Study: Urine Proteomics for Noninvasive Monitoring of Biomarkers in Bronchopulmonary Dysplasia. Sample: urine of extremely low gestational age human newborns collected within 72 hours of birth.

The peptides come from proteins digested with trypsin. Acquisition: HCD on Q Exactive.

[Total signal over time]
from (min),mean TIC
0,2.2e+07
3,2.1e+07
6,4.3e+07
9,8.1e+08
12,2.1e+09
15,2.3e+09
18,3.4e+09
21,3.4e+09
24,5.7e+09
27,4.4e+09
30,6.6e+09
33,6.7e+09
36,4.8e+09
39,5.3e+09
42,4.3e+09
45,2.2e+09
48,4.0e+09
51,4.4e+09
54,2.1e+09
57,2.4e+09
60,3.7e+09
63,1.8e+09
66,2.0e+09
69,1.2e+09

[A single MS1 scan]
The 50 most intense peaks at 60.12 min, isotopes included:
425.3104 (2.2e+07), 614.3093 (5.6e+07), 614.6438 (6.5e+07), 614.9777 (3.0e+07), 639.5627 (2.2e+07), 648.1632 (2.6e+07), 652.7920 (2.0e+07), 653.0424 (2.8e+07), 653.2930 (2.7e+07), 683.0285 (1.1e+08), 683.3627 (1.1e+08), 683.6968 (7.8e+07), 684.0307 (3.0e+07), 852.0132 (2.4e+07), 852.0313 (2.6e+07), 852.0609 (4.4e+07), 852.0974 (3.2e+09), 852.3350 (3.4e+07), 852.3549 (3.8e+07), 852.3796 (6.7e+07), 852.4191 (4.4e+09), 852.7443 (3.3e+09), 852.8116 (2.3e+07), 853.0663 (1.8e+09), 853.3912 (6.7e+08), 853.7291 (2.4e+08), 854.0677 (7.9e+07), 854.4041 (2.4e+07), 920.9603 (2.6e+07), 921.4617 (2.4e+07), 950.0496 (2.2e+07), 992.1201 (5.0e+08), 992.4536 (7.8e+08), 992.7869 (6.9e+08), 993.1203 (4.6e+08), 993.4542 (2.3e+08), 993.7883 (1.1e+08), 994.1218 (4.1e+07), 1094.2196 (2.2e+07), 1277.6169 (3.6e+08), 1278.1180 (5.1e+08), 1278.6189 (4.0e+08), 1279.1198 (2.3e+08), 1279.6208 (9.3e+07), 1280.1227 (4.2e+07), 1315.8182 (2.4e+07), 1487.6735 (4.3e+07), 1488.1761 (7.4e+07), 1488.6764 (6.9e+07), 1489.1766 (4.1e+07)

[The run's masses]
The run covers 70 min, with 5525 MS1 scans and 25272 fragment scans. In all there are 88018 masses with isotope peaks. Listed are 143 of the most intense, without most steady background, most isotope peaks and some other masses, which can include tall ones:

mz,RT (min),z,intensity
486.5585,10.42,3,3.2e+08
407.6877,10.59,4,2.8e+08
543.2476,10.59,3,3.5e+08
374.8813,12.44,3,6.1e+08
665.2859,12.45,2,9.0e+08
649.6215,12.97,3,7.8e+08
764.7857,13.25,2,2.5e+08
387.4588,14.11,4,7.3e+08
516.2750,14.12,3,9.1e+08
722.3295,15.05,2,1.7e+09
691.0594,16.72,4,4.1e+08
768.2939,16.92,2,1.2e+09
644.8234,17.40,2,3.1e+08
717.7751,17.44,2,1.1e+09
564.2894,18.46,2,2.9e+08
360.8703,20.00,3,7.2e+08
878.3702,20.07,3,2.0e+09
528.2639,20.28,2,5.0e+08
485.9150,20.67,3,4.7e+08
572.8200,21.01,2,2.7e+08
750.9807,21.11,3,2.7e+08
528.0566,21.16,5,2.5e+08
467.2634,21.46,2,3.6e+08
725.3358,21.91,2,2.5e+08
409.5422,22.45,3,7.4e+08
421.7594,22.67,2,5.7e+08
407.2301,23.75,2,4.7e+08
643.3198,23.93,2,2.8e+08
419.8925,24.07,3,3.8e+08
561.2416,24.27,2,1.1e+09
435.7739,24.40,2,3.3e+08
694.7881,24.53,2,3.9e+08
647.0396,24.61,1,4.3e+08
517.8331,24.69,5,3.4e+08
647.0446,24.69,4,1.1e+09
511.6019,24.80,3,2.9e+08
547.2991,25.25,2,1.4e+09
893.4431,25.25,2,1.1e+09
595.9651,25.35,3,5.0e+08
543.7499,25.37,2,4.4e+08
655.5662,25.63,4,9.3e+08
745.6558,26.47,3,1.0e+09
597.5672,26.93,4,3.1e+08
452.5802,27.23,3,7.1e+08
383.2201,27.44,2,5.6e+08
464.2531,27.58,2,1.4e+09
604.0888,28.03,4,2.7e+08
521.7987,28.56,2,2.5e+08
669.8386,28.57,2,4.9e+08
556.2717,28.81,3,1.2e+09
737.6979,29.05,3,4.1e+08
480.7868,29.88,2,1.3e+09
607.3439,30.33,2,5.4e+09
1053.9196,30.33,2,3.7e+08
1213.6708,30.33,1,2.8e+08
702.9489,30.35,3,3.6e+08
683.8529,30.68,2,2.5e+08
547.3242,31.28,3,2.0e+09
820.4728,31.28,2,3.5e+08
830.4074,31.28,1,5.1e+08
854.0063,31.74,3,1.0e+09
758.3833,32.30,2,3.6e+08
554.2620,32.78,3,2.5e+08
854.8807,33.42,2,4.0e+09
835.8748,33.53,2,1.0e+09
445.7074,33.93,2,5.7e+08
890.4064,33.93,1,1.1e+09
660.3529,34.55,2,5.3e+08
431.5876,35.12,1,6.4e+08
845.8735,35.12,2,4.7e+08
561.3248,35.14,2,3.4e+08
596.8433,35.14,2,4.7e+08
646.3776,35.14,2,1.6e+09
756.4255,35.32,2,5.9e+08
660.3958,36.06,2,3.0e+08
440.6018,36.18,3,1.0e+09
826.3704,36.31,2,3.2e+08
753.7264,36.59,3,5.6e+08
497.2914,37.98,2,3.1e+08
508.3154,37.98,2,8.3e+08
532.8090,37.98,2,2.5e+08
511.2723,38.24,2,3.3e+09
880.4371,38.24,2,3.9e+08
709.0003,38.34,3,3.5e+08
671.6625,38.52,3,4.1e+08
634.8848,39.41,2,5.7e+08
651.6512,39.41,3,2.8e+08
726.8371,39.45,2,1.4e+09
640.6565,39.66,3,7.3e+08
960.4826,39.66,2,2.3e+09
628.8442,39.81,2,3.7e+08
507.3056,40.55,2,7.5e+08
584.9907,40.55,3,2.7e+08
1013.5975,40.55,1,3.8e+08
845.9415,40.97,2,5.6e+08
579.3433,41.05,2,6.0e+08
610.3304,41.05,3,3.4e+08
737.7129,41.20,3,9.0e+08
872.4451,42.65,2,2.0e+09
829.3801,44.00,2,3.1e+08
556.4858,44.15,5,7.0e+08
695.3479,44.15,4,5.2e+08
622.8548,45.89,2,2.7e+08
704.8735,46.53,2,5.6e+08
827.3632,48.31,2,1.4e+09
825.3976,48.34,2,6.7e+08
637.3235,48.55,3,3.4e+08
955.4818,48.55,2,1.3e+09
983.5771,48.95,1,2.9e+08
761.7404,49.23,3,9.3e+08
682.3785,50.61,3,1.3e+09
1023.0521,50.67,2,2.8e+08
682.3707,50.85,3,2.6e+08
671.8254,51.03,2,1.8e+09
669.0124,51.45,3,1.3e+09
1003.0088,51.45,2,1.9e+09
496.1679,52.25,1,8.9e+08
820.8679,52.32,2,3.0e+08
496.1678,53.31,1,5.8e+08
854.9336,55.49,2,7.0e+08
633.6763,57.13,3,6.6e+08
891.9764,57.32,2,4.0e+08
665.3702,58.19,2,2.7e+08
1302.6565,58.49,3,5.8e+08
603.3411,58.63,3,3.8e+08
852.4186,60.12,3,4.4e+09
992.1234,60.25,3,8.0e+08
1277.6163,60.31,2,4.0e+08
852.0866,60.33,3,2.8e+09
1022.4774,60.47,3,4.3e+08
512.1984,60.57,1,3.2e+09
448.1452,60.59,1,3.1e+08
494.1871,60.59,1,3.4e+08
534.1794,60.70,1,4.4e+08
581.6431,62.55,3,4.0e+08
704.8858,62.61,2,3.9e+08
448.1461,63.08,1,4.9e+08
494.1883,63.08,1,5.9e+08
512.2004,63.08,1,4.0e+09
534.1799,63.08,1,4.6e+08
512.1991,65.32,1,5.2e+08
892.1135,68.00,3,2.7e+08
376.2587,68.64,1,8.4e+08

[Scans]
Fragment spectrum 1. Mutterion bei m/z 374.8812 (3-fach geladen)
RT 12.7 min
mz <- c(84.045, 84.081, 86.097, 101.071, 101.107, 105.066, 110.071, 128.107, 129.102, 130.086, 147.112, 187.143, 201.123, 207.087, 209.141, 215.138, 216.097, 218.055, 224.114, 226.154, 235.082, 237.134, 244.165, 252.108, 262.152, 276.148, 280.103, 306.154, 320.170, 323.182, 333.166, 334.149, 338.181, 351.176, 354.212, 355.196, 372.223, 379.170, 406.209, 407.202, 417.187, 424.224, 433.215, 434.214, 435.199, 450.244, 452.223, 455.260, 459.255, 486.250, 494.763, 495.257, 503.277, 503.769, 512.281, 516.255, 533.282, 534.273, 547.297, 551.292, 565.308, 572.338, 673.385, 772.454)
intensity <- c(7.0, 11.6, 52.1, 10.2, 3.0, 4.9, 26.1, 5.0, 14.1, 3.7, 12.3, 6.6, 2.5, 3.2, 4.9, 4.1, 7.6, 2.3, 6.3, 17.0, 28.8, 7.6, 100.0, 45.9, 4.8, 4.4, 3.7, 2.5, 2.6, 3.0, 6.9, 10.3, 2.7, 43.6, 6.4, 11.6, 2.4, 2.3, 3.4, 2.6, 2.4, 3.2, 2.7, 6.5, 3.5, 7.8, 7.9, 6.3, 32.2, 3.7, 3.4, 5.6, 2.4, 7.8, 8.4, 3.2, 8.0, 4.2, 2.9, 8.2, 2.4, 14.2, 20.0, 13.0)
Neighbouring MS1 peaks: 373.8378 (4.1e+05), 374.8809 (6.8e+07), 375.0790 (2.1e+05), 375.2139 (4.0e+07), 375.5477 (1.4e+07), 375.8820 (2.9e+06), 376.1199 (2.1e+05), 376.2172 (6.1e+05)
Peptide: VNHVTLSQPK (0.99)
Matched peaks:
mz,ion
147.112,y1
244.165,y2
372.223,y3
459.255,y4
572.338,y5
673.385,y6
772.454,y7
455.260,y8(2+)
512.281,y9(2+)
351.176,b3
450.244,b4
551.292,b5
276.148,b5(2+)
129.102,y1-18
130.086,y1-17
226.154,y2-18
354.212,y3-18
355.196,y3-17
503.277,y9-18(2+)
503.769,y9-17(2+)
333.166,b3-18
334.149,b3-17
433.215,b4-17
533.282,b5-18
323.182,a3
187.143,int. TL-28
201.123,int. VT
209.141,int. HV-28
215.138,int. TL
216.097,int. SQ
224.114,int. NH-28
237.134,int. HV
252.108,int. NH
320.170,int. HVT-18
338.181,int. HVT
452.223,int. NHVT
84.045,Q-17 immonium
84.081,K-17 immonium
86.097,L/I immonium
101.071,Q immonium
101.107,K immonium
110.071,H immonium

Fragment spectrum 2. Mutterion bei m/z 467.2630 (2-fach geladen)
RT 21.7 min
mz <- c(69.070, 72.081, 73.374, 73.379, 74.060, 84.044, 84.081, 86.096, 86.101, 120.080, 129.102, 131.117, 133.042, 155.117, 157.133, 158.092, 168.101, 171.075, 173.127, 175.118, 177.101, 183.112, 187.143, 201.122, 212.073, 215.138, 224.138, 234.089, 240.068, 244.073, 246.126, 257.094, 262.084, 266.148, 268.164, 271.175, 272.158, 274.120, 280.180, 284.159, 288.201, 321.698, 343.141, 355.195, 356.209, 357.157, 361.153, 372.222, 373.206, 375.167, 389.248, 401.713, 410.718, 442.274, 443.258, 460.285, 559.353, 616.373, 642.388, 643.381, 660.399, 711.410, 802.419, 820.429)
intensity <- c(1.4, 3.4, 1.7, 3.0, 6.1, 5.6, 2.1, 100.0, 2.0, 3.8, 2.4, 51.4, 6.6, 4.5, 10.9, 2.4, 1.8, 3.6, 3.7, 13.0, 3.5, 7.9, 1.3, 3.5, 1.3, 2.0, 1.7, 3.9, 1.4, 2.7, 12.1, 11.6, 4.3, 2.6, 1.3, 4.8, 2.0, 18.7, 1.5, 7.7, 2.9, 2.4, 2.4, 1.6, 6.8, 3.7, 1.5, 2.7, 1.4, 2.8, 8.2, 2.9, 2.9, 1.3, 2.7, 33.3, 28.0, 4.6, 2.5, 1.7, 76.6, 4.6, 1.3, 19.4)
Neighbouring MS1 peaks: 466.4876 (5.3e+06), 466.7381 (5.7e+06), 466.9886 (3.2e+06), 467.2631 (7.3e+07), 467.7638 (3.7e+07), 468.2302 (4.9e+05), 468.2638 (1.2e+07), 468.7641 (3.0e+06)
Peptide: LC[Carbamidomethyl]TVATLR (0.99)
Matched peaks:
mz,ion
175.118,y1
288.201,y2
389.248,y3
460.285,y4
559.353,y5
280.180,y5(2+)
660.399,y6
820.429,y7
410.718,y7(2+)
274.120,b2
375.167,b3
158.092,y1-17
271.175,y2-17
372.222,y3-17
442.274,y4-18
443.258,y4-17
642.388,y6-18
321.698,y6-18(2+)
802.419,y7-18
401.713,y7-18(2+)
357.157,b3-18
246.126,a2
173.127,int. TV-28
183.112,int. TV-18
187.143,int. TL-28
201.122,int. TV
215.138,int. TL
234.089,int. C[Carbamidomethyl]T-28
244.073,int. C[Carbamidomethyl]T-18
262.084,int. C[Carbamidomethyl]T
272.158,int. TVA
343.141,int. C[Carbamidomethyl]TV-18
361.153,int. C[Carbamidomethyl]TV
373.206,int. TVAT
72.081,V immonium
74.060,T immonium
86.096,L/I immonium
133.042,C(cam) immonium

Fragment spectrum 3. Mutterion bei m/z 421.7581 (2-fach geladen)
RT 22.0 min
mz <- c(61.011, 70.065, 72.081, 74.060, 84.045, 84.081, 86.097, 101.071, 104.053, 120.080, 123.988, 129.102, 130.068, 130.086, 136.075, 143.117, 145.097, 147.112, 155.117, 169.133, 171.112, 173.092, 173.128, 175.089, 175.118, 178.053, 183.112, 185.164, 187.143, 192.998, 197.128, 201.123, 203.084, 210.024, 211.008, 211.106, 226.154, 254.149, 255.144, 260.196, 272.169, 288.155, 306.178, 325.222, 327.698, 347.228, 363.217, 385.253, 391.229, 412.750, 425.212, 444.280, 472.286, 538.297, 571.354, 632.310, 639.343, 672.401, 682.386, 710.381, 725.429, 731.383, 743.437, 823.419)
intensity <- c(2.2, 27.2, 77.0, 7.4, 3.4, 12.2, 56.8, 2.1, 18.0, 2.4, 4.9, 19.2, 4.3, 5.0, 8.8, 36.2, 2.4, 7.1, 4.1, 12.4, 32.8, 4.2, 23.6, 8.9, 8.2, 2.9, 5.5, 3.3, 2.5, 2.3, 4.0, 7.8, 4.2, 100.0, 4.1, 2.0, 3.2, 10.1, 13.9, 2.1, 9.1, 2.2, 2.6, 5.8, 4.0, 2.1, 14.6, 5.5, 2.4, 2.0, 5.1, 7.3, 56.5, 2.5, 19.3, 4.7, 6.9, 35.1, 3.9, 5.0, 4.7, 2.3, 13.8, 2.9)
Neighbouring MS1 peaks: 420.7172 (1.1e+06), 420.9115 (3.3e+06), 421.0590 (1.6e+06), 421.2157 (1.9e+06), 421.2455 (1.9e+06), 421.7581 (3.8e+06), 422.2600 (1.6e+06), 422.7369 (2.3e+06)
Peptide: VATVSLPR (0.99)
Matched peaks:
mz,ion
175.118,y1
272.169,y2
385.253,y3
472.286,y4
672.401,y6
743.437,y7
171.112,b2
255.144,y2-17
327.698,y6-18(2+)
725.429,y7-18
363.217,y7-18(2+)
254.149,b3-18
143.117,a2
412.750,p-18(2+)
145.097,int. AT-28
173.092,int. AT
173.128,int. TV-28
183.112,int. TV-18
201.123,int. TV
288.155,int. TVS
70.065,P immonium
72.081,V immonium
74.060,T immonium
86.097,L/I immonium

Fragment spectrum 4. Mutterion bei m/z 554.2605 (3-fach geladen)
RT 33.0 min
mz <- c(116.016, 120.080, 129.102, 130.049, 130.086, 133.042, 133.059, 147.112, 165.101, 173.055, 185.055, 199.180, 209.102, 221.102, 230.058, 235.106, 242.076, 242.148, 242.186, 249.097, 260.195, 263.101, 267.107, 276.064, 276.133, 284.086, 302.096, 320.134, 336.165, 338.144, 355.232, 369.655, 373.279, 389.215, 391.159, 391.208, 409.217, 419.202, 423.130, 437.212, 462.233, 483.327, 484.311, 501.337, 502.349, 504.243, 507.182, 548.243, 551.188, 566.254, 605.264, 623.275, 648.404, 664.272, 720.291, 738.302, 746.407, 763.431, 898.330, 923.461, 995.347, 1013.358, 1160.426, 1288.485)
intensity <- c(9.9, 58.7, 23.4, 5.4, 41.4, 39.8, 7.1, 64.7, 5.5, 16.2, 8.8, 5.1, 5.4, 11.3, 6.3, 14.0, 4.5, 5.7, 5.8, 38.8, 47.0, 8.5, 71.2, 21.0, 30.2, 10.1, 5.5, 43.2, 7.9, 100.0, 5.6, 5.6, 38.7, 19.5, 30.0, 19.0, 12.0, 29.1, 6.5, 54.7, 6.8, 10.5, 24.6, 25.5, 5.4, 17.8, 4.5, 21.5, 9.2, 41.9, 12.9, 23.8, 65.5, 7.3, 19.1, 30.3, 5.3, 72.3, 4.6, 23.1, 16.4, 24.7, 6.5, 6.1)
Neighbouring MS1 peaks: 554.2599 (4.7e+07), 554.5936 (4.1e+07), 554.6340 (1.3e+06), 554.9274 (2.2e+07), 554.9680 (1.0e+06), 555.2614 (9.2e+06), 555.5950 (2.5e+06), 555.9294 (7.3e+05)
Peptide: EHAVEGDC[Carbamidomethyl]DFQLLK (0.99)
Matched peaks:
mz,ion
147.112,y1
260.195,y2
373.279,y3
501.337,y4
648.404,y5
763.431,y6
923.461,y7
462.233,y7(2+)
267.107,b2
338.144,b3
437.212,b4
566.254,b5
623.275,b6
738.302,b7
369.655,b7(2+)
898.330,b8
1013.358,b9
507.182,b9(2+)
1160.426,b10
1288.485,b11
129.102,y1-18
130.086,y1-17
242.186,y2-18
483.327,y4-18
484.311,y4-17
746.407,y6-17
249.097,b2-18
320.134,b3-18
419.202,b4-18
548.243,b5-18
605.264,b6-18
720.291,b7-18
995.347,b9-18
409.217,a4
173.055,int. GD
209.102,int. HA
235.106,int. DF-28
242.148,int. QL
263.101,int. DF
276.064,int. DC[Carbamidomethyl]
276.133,int. FQ
284.086,int. EGD-18
302.096,int. EGD
355.232,int. QLL
389.215,int. FQL
391.159,int. DFQ
423.130,int. C[Carbamidomethyl]DF
504.243,int. DFQL
551.188,int. C[Carbamidomethyl]DFQ
120.080,F immonium
133.042,C(cam) immonium

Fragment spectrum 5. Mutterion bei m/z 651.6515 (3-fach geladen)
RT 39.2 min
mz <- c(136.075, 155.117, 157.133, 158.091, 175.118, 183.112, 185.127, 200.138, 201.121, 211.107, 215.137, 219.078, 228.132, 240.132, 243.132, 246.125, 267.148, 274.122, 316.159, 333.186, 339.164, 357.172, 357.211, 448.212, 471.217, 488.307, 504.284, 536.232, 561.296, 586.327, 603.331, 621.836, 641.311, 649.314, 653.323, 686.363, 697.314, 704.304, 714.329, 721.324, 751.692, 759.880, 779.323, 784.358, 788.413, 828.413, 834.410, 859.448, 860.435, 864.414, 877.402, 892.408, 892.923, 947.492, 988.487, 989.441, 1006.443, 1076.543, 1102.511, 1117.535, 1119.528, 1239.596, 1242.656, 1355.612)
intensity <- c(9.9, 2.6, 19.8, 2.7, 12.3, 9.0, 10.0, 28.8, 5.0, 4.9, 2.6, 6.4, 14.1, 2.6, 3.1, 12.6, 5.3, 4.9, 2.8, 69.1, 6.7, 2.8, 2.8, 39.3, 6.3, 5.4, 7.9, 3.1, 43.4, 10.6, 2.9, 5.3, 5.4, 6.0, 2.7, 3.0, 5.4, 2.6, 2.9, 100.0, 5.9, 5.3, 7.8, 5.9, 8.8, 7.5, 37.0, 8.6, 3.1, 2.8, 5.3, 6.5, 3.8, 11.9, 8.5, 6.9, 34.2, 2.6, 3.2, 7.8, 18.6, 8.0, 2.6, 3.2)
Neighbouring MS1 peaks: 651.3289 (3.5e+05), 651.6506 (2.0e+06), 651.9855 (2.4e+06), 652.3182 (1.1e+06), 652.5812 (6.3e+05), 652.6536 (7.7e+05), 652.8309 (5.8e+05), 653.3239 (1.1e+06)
Peptide: NLNEKDYELLC[Carbamidomethyl]LDGTR (0.99)
Matched peaks:
mz,ion
175.118,y1
333.186,y3
448.212,y4
561.296,y5
721.324,y6
834.410,y7
947.492,y8
1076.543,y9
1239.596,y10
228.132,b2
471.217,b4
877.402,b7
1006.443,b8
1119.528,b9
158.091,y1-17
316.159,y3-17
704.304,y6-17
211.107,b2-17
697.314,b6-17
200.138,a2
215.137,int. EL-28
243.132,int. EL
246.125,int. LC[Carbamidomethyl]-28
274.122,int. LC[Carbamidomethyl]
339.164,int. LNE-18
357.172,int. LNE
536.232,int. EKDY
136.075,Y immonium

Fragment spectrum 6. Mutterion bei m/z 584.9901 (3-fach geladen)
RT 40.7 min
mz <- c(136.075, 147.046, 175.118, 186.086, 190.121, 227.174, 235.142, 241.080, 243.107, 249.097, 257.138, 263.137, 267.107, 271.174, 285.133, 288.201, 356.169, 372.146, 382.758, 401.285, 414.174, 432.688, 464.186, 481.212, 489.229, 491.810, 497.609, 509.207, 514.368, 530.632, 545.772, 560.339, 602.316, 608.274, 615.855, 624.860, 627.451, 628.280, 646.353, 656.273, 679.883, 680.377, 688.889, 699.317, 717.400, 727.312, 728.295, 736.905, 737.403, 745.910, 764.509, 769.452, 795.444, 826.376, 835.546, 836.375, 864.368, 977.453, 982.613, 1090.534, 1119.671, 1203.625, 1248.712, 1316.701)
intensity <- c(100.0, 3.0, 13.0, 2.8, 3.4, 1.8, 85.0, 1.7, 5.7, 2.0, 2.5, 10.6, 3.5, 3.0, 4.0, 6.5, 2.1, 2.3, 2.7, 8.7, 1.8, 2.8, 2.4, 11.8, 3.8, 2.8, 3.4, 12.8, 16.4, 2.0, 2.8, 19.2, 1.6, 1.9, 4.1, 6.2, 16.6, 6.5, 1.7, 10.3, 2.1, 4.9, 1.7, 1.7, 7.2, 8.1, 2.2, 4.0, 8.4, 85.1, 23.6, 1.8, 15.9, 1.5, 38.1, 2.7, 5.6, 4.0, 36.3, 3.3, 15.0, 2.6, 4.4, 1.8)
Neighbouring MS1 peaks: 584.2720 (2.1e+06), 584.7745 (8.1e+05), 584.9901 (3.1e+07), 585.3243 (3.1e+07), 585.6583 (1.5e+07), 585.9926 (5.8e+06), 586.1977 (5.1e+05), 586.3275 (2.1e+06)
Peptide: YVGGQEHFAHLLILR (0.99)
Matched peaks:
mz,ion
175.118,y1
288.201,y2
401.285,y3
514.368,y4
627.451,y5
764.509,y6
382.758,y6(2+)
835.546,y7
982.613,y8
491.810,y8(2+)
1119.671,y9
560.339,y9(2+)
1248.712,y10
624.860,y10(2+)
688.889,y11(2+)
717.400,y12(2+)
745.910,y13(2+)
497.609,y13(3+)
795.444,y14(2+)
530.632,y14(3+)
263.137,b2
271.174,y2-17
615.855,y10-18(2+)
679.883,y11-18(2+)
680.377,y11-17(2+)
736.905,y13-18(2+)
737.403,y13-17(2+)
235.142,a2
186.086,int. GQ
227.174,int. LL
243.107,int. GGQ
249.097,int. EH-18
257.138,int. HF-28
267.107,int. EH
285.133,int. HF
356.169,int. HFA
372.146,int. GGQE
414.174,int. EHF
136.075,Y immonium

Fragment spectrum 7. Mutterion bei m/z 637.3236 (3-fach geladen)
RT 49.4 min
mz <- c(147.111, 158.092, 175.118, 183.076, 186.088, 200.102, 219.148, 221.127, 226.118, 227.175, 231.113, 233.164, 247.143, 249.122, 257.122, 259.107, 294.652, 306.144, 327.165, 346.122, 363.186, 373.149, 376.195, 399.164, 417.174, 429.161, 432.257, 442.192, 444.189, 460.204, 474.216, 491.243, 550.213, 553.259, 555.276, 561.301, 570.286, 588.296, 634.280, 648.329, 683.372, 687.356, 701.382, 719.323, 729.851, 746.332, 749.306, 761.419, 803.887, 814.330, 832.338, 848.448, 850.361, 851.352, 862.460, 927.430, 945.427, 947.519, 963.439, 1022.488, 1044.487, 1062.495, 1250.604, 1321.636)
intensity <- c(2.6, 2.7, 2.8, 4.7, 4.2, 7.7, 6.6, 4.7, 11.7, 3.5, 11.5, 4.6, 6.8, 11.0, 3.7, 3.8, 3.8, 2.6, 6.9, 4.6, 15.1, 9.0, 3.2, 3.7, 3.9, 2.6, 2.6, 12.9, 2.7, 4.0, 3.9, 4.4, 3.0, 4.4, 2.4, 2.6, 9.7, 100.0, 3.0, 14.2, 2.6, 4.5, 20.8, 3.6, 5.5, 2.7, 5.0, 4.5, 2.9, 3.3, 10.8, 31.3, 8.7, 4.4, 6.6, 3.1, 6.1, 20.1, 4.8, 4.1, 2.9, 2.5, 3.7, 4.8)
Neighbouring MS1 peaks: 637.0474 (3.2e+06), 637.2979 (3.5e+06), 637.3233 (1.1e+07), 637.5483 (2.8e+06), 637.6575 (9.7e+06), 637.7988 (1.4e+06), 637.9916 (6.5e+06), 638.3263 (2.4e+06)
Peptide: AQGFTEDTIVFLPQTDK (0.99)
Matched peaks:
mz,ion
147.111,y1
363.186,y3
491.243,y4
588.296,y5
294.652,y5(2+)
701.382,y6
848.448,y7
947.519,y8
200.102,b2
257.122,b3
634.280,b6
749.306,b7
850.361,b8
963.439,b9
1062.495,b10
474.216,y4-17
570.286,y5-18
683.372,y6-18
183.076,b2-17
832.338,b8-18
945.427,b9-18
1044.487,b10-18
158.092,int. QG-28
186.088,int. QG
219.148,int. VF-28
221.127,int. FT-28
226.118,int. PQ
231.113,int. FT-18
247.143,int. VF
249.122,int. FT
306.144,int. GFT
327.165,int. PQT
346.122,int. TED
442.192,int. PQTD

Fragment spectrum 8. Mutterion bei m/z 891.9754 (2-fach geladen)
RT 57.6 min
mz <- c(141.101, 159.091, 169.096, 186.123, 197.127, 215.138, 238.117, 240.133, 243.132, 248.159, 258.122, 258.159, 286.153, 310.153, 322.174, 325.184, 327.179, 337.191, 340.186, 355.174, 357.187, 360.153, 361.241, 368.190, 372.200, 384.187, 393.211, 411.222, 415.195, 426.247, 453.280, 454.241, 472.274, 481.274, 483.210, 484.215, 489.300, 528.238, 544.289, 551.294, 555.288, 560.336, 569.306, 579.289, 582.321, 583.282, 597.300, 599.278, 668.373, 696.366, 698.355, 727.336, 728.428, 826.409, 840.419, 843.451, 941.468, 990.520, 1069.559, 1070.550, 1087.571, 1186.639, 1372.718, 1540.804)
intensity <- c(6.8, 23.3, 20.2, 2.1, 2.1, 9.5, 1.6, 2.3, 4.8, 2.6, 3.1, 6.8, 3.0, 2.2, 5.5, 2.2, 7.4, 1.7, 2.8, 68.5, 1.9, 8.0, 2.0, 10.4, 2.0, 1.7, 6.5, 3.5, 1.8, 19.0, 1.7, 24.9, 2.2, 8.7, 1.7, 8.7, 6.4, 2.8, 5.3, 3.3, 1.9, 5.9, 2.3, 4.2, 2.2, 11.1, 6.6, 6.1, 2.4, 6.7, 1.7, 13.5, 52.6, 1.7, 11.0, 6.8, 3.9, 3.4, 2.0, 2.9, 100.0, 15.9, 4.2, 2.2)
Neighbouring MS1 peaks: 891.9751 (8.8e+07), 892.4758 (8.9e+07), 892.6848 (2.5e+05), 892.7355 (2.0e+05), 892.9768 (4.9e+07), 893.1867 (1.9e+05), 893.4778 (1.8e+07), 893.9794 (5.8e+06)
Peptide: EIPAWVPFDPAAQITK (0.99)
Matched peaks:
mz,ion
248.159,y2
361.241,y3
489.300,y4
560.336,y5
728.428,y7
843.451,y8
990.520,y9
1087.571,y10
544.289,y10(2+)
1186.639,y11
1372.718,y12
1540.804,y14
243.132,b2
340.186,b3
411.222,b4
597.300,b5
696.366,b6
472.274,y4-17
1069.559,y10-18
1070.550,y10-17
322.174,b3-18
393.211,b4-18
579.289,b5-18
215.138,a2
569.306,a5
668.373,a6
141.101,int. PA-28
169.096,int. PA
197.127,int. VP
240.133,int. PAA
258.122,int. AW
258.159,int. WV-28
286.153,int. WV
355.174,int. PAW
357.187,int. AWV
360.153,int. PFD
368.190,int. PAAQ
454.241,int. PAWV
481.274,int. PAAQI
528.238,int. PFDPA
551.294,int. PAWVP
582.321,int. PAAQIT
599.278,int. PFDPAA
159.091,W immonium

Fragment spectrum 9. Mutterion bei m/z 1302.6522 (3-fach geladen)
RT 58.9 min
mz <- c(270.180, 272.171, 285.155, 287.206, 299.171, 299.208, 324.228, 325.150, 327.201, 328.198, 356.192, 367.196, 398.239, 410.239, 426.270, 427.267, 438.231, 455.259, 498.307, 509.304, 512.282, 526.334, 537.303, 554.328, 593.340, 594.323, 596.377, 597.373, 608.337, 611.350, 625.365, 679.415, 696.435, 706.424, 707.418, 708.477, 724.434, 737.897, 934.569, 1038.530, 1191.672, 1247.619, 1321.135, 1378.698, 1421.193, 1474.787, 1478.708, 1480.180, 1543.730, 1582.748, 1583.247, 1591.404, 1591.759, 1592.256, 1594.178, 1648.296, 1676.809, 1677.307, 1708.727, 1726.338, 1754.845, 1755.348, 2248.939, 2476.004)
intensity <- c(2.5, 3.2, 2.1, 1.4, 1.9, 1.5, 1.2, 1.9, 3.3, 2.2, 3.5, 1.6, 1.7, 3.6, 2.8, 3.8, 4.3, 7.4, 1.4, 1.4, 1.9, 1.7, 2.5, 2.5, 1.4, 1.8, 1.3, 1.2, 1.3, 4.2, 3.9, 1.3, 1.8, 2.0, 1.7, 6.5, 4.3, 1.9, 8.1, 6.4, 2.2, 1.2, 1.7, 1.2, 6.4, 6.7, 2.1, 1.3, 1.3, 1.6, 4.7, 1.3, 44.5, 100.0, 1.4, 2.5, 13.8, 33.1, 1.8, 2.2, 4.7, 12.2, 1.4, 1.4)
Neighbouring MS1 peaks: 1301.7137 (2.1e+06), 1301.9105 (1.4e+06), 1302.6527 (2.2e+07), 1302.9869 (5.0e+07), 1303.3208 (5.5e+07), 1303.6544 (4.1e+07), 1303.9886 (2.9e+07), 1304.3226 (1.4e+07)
Peptide: VVAQGVGIPEDSIFTMADRGEC[Carbamidomethyl]VPGEQEPEPILIPR (0.90)
Matched peaks:
mz,ion
272.171,y2
708.477,y6
934.569,y8
1191.672,y10
1474.787,y13
737.897,y13(2+)
1038.530,y18(2+)
1321.135,y23(2+)
1421.193,y25(2+)
1478.708,y26(2+)
1591.759,y28(2+)
1676.809,y30(2+)
1726.338,y31(2+)
1754.845,y32(2+)
270.180,b3
398.239,b4
455.259,b5
554.328,b6
611.350,b7
724.434,b8
1582.748,y28-18(2+)
1583.247,y28-17(2+)
438.231,b5-17
537.303,b6-17
593.340,b7-18
594.323,b7-17
706.424,b8-18
427.267,a5
526.334,a6
696.435,a8
285.155,int. QGV
299.171,int. VAQ
324.228,int. PIL
327.201,int. GVGI
356.192,int. VAQG
1592.256,y28(2+)+i
1677.307,y30(2+)+i
1755.348,y32(2+)+i

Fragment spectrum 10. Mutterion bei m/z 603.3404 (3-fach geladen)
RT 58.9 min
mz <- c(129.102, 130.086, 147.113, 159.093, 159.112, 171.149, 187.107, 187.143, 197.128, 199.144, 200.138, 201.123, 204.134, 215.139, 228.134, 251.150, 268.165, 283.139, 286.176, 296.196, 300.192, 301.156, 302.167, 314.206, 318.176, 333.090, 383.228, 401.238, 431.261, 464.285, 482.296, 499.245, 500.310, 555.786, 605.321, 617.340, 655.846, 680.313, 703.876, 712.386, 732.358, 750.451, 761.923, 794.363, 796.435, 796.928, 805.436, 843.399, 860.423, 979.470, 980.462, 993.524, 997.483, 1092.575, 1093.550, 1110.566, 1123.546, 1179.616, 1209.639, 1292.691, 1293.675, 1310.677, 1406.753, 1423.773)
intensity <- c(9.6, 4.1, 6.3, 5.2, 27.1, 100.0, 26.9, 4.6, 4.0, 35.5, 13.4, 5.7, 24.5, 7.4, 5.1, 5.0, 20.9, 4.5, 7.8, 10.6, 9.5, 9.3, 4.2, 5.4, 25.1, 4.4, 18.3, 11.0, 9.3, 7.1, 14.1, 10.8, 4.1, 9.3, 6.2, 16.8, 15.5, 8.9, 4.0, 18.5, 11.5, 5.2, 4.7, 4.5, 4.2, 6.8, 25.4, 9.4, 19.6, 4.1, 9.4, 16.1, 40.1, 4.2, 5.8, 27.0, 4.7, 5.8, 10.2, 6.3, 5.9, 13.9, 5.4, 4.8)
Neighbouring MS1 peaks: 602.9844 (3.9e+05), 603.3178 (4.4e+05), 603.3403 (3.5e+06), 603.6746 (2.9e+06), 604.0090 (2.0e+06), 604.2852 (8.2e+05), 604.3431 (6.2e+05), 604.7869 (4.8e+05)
Peptide: VVSVLTVLHQDWLNGK (0.99)
Matched peaks:
mz,ion
147.113,y1
204.134,y2
318.176,y3
431.261,y4
617.340,y5
860.423,y7
997.483,y8
499.245,y8(2+)
1110.566,y9
555.786,y9(2+)
1209.639,y10
605.321,y10(2+)
1310.677,y11
655.846,y11(2+)
1423.773,y12
712.386,y12(2+)
761.923,y13(2+)
805.436,y14(2+)
199.144,b2
286.176,b3
129.102,y1-18
130.086,y1-17
187.107,y2-17
843.399,y7-17
979.470,y8-18
980.462,y8-17
1093.550,y9-17
703.876,y12-17(2+)
796.435,y14-18(2+)
796.928,y14-17(2+)
268.165,b3-18
171.149,a2
187.143,int. LT-28
197.128,int. LT-18
200.138,int. LN-28
201.123,int. TV
215.139,int. LT
228.134,int. LN
251.150,int. LH
296.196,int. VLT-18
300.192,int. SVL
314.206,int. VLT
401.238,int. SVLT
159.093,W immonium

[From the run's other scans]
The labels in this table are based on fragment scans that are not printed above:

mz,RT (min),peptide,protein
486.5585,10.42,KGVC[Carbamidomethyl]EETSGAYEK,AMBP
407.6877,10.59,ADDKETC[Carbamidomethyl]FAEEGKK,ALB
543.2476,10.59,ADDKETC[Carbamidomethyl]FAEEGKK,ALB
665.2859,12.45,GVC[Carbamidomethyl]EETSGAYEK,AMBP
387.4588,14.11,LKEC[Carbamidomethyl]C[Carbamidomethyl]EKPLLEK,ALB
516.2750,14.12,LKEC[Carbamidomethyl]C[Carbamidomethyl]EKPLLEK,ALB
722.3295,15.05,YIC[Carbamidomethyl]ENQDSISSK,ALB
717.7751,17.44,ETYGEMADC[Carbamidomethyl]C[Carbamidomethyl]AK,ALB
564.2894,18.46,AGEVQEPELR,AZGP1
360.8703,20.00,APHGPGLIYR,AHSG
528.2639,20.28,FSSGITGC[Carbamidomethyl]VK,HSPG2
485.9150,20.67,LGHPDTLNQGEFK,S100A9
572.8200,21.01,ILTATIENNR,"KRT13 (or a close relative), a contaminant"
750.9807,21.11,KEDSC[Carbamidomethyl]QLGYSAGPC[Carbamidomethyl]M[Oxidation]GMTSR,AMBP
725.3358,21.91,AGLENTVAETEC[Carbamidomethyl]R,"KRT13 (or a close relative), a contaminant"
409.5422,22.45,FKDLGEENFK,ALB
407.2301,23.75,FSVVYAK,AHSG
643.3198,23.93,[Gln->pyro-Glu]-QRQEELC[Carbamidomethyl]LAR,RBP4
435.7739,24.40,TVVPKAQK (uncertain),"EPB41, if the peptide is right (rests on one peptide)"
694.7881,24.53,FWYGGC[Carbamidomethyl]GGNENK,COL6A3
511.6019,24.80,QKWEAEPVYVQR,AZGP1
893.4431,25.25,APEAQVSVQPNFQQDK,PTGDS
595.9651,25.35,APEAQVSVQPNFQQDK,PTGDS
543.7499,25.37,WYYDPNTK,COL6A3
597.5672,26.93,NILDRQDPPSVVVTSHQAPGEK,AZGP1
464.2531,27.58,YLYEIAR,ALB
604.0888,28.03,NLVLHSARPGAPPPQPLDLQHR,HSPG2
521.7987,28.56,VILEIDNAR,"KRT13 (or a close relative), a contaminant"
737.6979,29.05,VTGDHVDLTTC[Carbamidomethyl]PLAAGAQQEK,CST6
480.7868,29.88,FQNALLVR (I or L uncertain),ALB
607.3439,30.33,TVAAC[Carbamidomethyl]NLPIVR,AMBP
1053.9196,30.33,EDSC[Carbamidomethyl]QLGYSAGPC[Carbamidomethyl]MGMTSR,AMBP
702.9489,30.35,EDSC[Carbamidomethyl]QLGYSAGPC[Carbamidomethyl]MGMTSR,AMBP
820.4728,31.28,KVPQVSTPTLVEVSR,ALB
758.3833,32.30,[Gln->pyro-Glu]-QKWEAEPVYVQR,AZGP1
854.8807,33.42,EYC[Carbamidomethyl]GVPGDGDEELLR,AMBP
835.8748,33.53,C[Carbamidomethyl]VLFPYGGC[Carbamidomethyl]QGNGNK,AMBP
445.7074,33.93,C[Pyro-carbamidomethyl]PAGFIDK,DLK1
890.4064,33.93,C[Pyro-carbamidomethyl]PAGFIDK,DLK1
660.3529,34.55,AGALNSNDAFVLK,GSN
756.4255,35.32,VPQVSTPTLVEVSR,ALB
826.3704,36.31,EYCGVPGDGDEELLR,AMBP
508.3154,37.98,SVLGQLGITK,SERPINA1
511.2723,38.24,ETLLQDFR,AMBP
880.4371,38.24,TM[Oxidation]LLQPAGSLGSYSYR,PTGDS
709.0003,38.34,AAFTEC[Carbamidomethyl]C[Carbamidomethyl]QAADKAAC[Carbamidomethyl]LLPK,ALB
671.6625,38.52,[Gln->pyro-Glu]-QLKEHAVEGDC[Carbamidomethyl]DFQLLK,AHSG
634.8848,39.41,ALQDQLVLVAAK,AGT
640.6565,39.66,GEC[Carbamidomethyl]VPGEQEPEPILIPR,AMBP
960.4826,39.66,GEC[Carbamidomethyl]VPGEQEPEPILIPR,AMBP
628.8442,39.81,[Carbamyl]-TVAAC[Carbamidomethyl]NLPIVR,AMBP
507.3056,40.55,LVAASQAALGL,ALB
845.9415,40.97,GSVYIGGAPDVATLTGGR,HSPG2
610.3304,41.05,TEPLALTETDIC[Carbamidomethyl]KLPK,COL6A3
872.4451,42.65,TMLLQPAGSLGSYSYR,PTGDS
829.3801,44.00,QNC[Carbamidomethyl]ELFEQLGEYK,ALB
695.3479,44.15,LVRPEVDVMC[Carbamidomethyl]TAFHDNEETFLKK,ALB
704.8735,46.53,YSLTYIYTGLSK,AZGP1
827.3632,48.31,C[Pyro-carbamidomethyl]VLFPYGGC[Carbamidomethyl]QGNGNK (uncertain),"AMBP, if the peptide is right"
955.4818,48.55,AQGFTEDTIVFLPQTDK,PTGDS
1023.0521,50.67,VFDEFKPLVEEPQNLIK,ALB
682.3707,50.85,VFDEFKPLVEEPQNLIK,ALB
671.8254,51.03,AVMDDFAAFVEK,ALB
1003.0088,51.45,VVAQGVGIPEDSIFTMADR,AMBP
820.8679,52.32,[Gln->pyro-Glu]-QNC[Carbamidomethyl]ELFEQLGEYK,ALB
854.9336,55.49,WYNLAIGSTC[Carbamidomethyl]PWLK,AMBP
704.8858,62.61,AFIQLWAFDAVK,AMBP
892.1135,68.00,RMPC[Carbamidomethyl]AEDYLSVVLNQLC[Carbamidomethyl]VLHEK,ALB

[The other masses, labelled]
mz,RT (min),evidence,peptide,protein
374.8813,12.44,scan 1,VNHVTLSQPK,B2M
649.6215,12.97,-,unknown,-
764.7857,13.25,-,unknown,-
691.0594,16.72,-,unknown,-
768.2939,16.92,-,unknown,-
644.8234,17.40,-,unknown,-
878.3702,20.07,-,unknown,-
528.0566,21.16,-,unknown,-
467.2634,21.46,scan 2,LC[Carbamidomethyl]TVATLR,ALB
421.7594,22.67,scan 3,VATVSLPR,"Trypsin (P00761) of Sus scrofa, a contaminant"
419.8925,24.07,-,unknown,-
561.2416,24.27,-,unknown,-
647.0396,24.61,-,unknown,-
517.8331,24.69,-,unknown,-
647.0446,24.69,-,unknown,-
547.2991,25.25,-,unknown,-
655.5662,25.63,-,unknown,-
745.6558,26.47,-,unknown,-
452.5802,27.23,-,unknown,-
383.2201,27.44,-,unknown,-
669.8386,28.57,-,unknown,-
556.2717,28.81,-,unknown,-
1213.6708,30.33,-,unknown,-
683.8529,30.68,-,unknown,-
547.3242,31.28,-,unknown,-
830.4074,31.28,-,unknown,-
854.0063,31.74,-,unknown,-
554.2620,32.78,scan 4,EHAVEGDC[Carbamidomethyl]DFQLLK,AHSG
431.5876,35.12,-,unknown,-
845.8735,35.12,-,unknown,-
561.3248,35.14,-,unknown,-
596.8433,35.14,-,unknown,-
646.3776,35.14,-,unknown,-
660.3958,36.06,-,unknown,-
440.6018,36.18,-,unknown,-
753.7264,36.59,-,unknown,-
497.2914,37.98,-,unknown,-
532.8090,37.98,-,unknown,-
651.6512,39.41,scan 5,NLNEKDYELLC[Carbamidomethyl]LDGTR,TF
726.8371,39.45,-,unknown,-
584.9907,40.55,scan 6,YVGGQEHFAHLLILR,ORM1
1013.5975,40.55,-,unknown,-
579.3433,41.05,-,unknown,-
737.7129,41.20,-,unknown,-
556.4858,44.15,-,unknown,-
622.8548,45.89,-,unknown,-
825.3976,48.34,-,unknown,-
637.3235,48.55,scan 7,AQGFTEDTIVFLPQTDK,PTGDS
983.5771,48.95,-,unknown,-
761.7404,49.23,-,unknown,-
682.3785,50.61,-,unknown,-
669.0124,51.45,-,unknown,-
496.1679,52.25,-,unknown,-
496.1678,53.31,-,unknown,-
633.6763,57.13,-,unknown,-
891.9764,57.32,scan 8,EIPAWVPFDPAAQITK,AZGP1
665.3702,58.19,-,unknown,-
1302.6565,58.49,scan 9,VVAQGVGIPEDSIFTMADRGEC[Carbamidomethyl]VPGEQEPEPILIPR,AMBP
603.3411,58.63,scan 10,VVSVLTVLHQDWLNGK,Immunoglobulin gamma-1 heavy chain (P0DOX5) (or a close relative)
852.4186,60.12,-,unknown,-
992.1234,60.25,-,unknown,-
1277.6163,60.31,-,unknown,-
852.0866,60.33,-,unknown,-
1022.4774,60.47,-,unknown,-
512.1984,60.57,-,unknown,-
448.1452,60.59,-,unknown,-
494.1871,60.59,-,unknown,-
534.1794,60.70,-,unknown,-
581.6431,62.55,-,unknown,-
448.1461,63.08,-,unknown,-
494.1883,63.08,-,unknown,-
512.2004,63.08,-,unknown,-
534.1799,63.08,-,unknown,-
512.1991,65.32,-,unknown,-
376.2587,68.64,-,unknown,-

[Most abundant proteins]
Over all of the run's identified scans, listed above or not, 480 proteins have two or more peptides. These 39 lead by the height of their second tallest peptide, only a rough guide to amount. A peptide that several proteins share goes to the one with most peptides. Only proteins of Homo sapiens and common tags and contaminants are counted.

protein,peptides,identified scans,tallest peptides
"Protein AMBP (AMBP, P02760)",68,702,5.4e+09 4.0e+09 3.3e+09
"Albumin (ALB, P02768)",96,1022,2.0e+09 1.8e+09 1.7e+09
"Prostaglandin-H2 D-isomerase (PTGDS, P41222)",18,167,2.0e+09 1.3e+09 1.1e+09
"Beta-2-microglobulin (B2M, P61769)",12,73,1.5e+09 6.1e+08 3.1e+08
"Basement membrane-specific heparan sulfate proteoglycan core protein (HSPG2, P98160)",41,203,5.6e+08 5.0e+08 4.2e+08
"Alpha-2-HS-glycoprotein (AHSG, P02765)",20,129,7.2e+08 4.7e+08 4.1e+08
"Collagen alpha-3(VI) chain (COL6A3, P12111)",33,79,4.7e+08 4.4e+08 3.9e+08
"Zinc-alpha-2-glycoprotein (AZGP1, P25311)",31,184,5.6e+08 4.0e+08 3.6e+08
"Protein S100-A9 (S100A9, P06702)",13,54,4.7e+08 3.2e+08 9.4e+07
"Serotransferrin (TF, P02787)",57,218,2.8e+08 2.6e+08 2.0e+08
"Keratin, type I cytoskeletal 13 (KRT13, P13646), a common contaminant",31,93,2.7e+08 2.5e+08 2.5e+08
"Ubiquitin-ribosomal protein eL40 fusion protein (UBA52, P62987) (or a close relative)",10,81,4.6e+08 2.3e+08 2.0e+08
"Trypsin (P00761, Sus scrofa), a common contaminant",8,68,5.7e+08 2.3e+08 1.7e+08
"Retinol-binding protein 4 (RBP4, P02753)",17,148,2.8e+08 2.0e+08 1.6e+08
"Gelsolin (GSN, P06396)",30,158,5.3e+08 1.9e+08 1.8e+08
"Keratin, type II cytoskeletal 6A (KRT6A, P02538), a common contaminant",46,109,2.4e+08 1.9e+08 1.3e+08
"Protein delta homolog 1 (DLK1, P80370)",14,39,5.7e+08 1.9e+08 1.0e+08
"Protein S100-A8 (S100A8, P05109)",14,38,4.4e+08 1.9e+08 7.2e+07
"Cystatin-B (CSTB, P04080)",8,34,2.3e+08 1.8e+08 1.5e+08
Immunoglobulin gamma-1 heavy chain (P0DOX5) (or a close relative),26,111,3.8e+08 1.6e+08 1.6e+08
"Cystatin-A (CSTA, P01040)",12,54,2.0e+08 1.5e+08 1.5e+08
"Angiotensinogen (AGT, P01019)",16,51,5.7e+08 1.4e+08 1.2e+08
"Peptidase inhibitor 16 (PI16, Q6UXB8)",13,34,1.5e+08 1.4e+08 1.3e+08
"Alpha-1-antitrypsin (SERPINA1, P01009)",36,82,8.3e+08 1.3e+08 8.3e+07
"Fatty acid-binding protein 5 (FABP5, Q01469)",11,39,1.4e+08 1.2e+08 6.1e+07
"Alpha-fetoprotein (AFP, P02771)",36,92,1.2e+08 1.1e+08 7.2e+07
"Agrin (AGRN, O00468)",8,27,1.8e+08 1.1e+08 7.9e+07
"Superoxide dismutase [Cu-Zn] (SOD1, P00441)",10,16,1.3e+08 1.0e+08 4.9e+07
"Alpha-1-acid glycoprotein 1 (ORM1, P02763)",8,40,2.7e+08 9.9e+07 8.6e+07
"Cystatin-M (CST6, Q15828)",11,34,4.1e+08 9.6e+07 3.6e+07
"Nidogen-1 (NID1, P14543)",15,32,1.3e+08 9.0e+07 5.5e+07
"Vesicular integral-membrane protein VIP36 (LMAN2, Q12907)",13,45,1.1e+08 8.8e+07 5.4e+07
Immunoglobulin lambda-1 light chain (P0DOX8) (or a close relative),4,17,1.5e+08 8.8e+07 6.8e+06
"Collagen alpha-1(I) chain (COL1A1, P02452)",7,11,8.7e+07 7.8e+07 3.6e+06
"Uromodulin (UMOD, P07911)",18,38,9.2e+07 7.4e+07 6.0e+07
"Cadherin-13 (CDH13, P55290)",8,18,1.1e+08 7.4e+07 3.9e+07
Immunoglobulin kappa light chain (P0DOX7) (or a close relative),10,49,1.9e+08 7.3e+07 2.9e+07
"Uteroglobin (SCGB1A1, P11684)",4,6,7.7e+07 7.2e+07 1.7e+07
"Hemoglobin subunit alpha (HBA1, P69905)",7,19,8.0e+07 7.1e+07 6.8e+07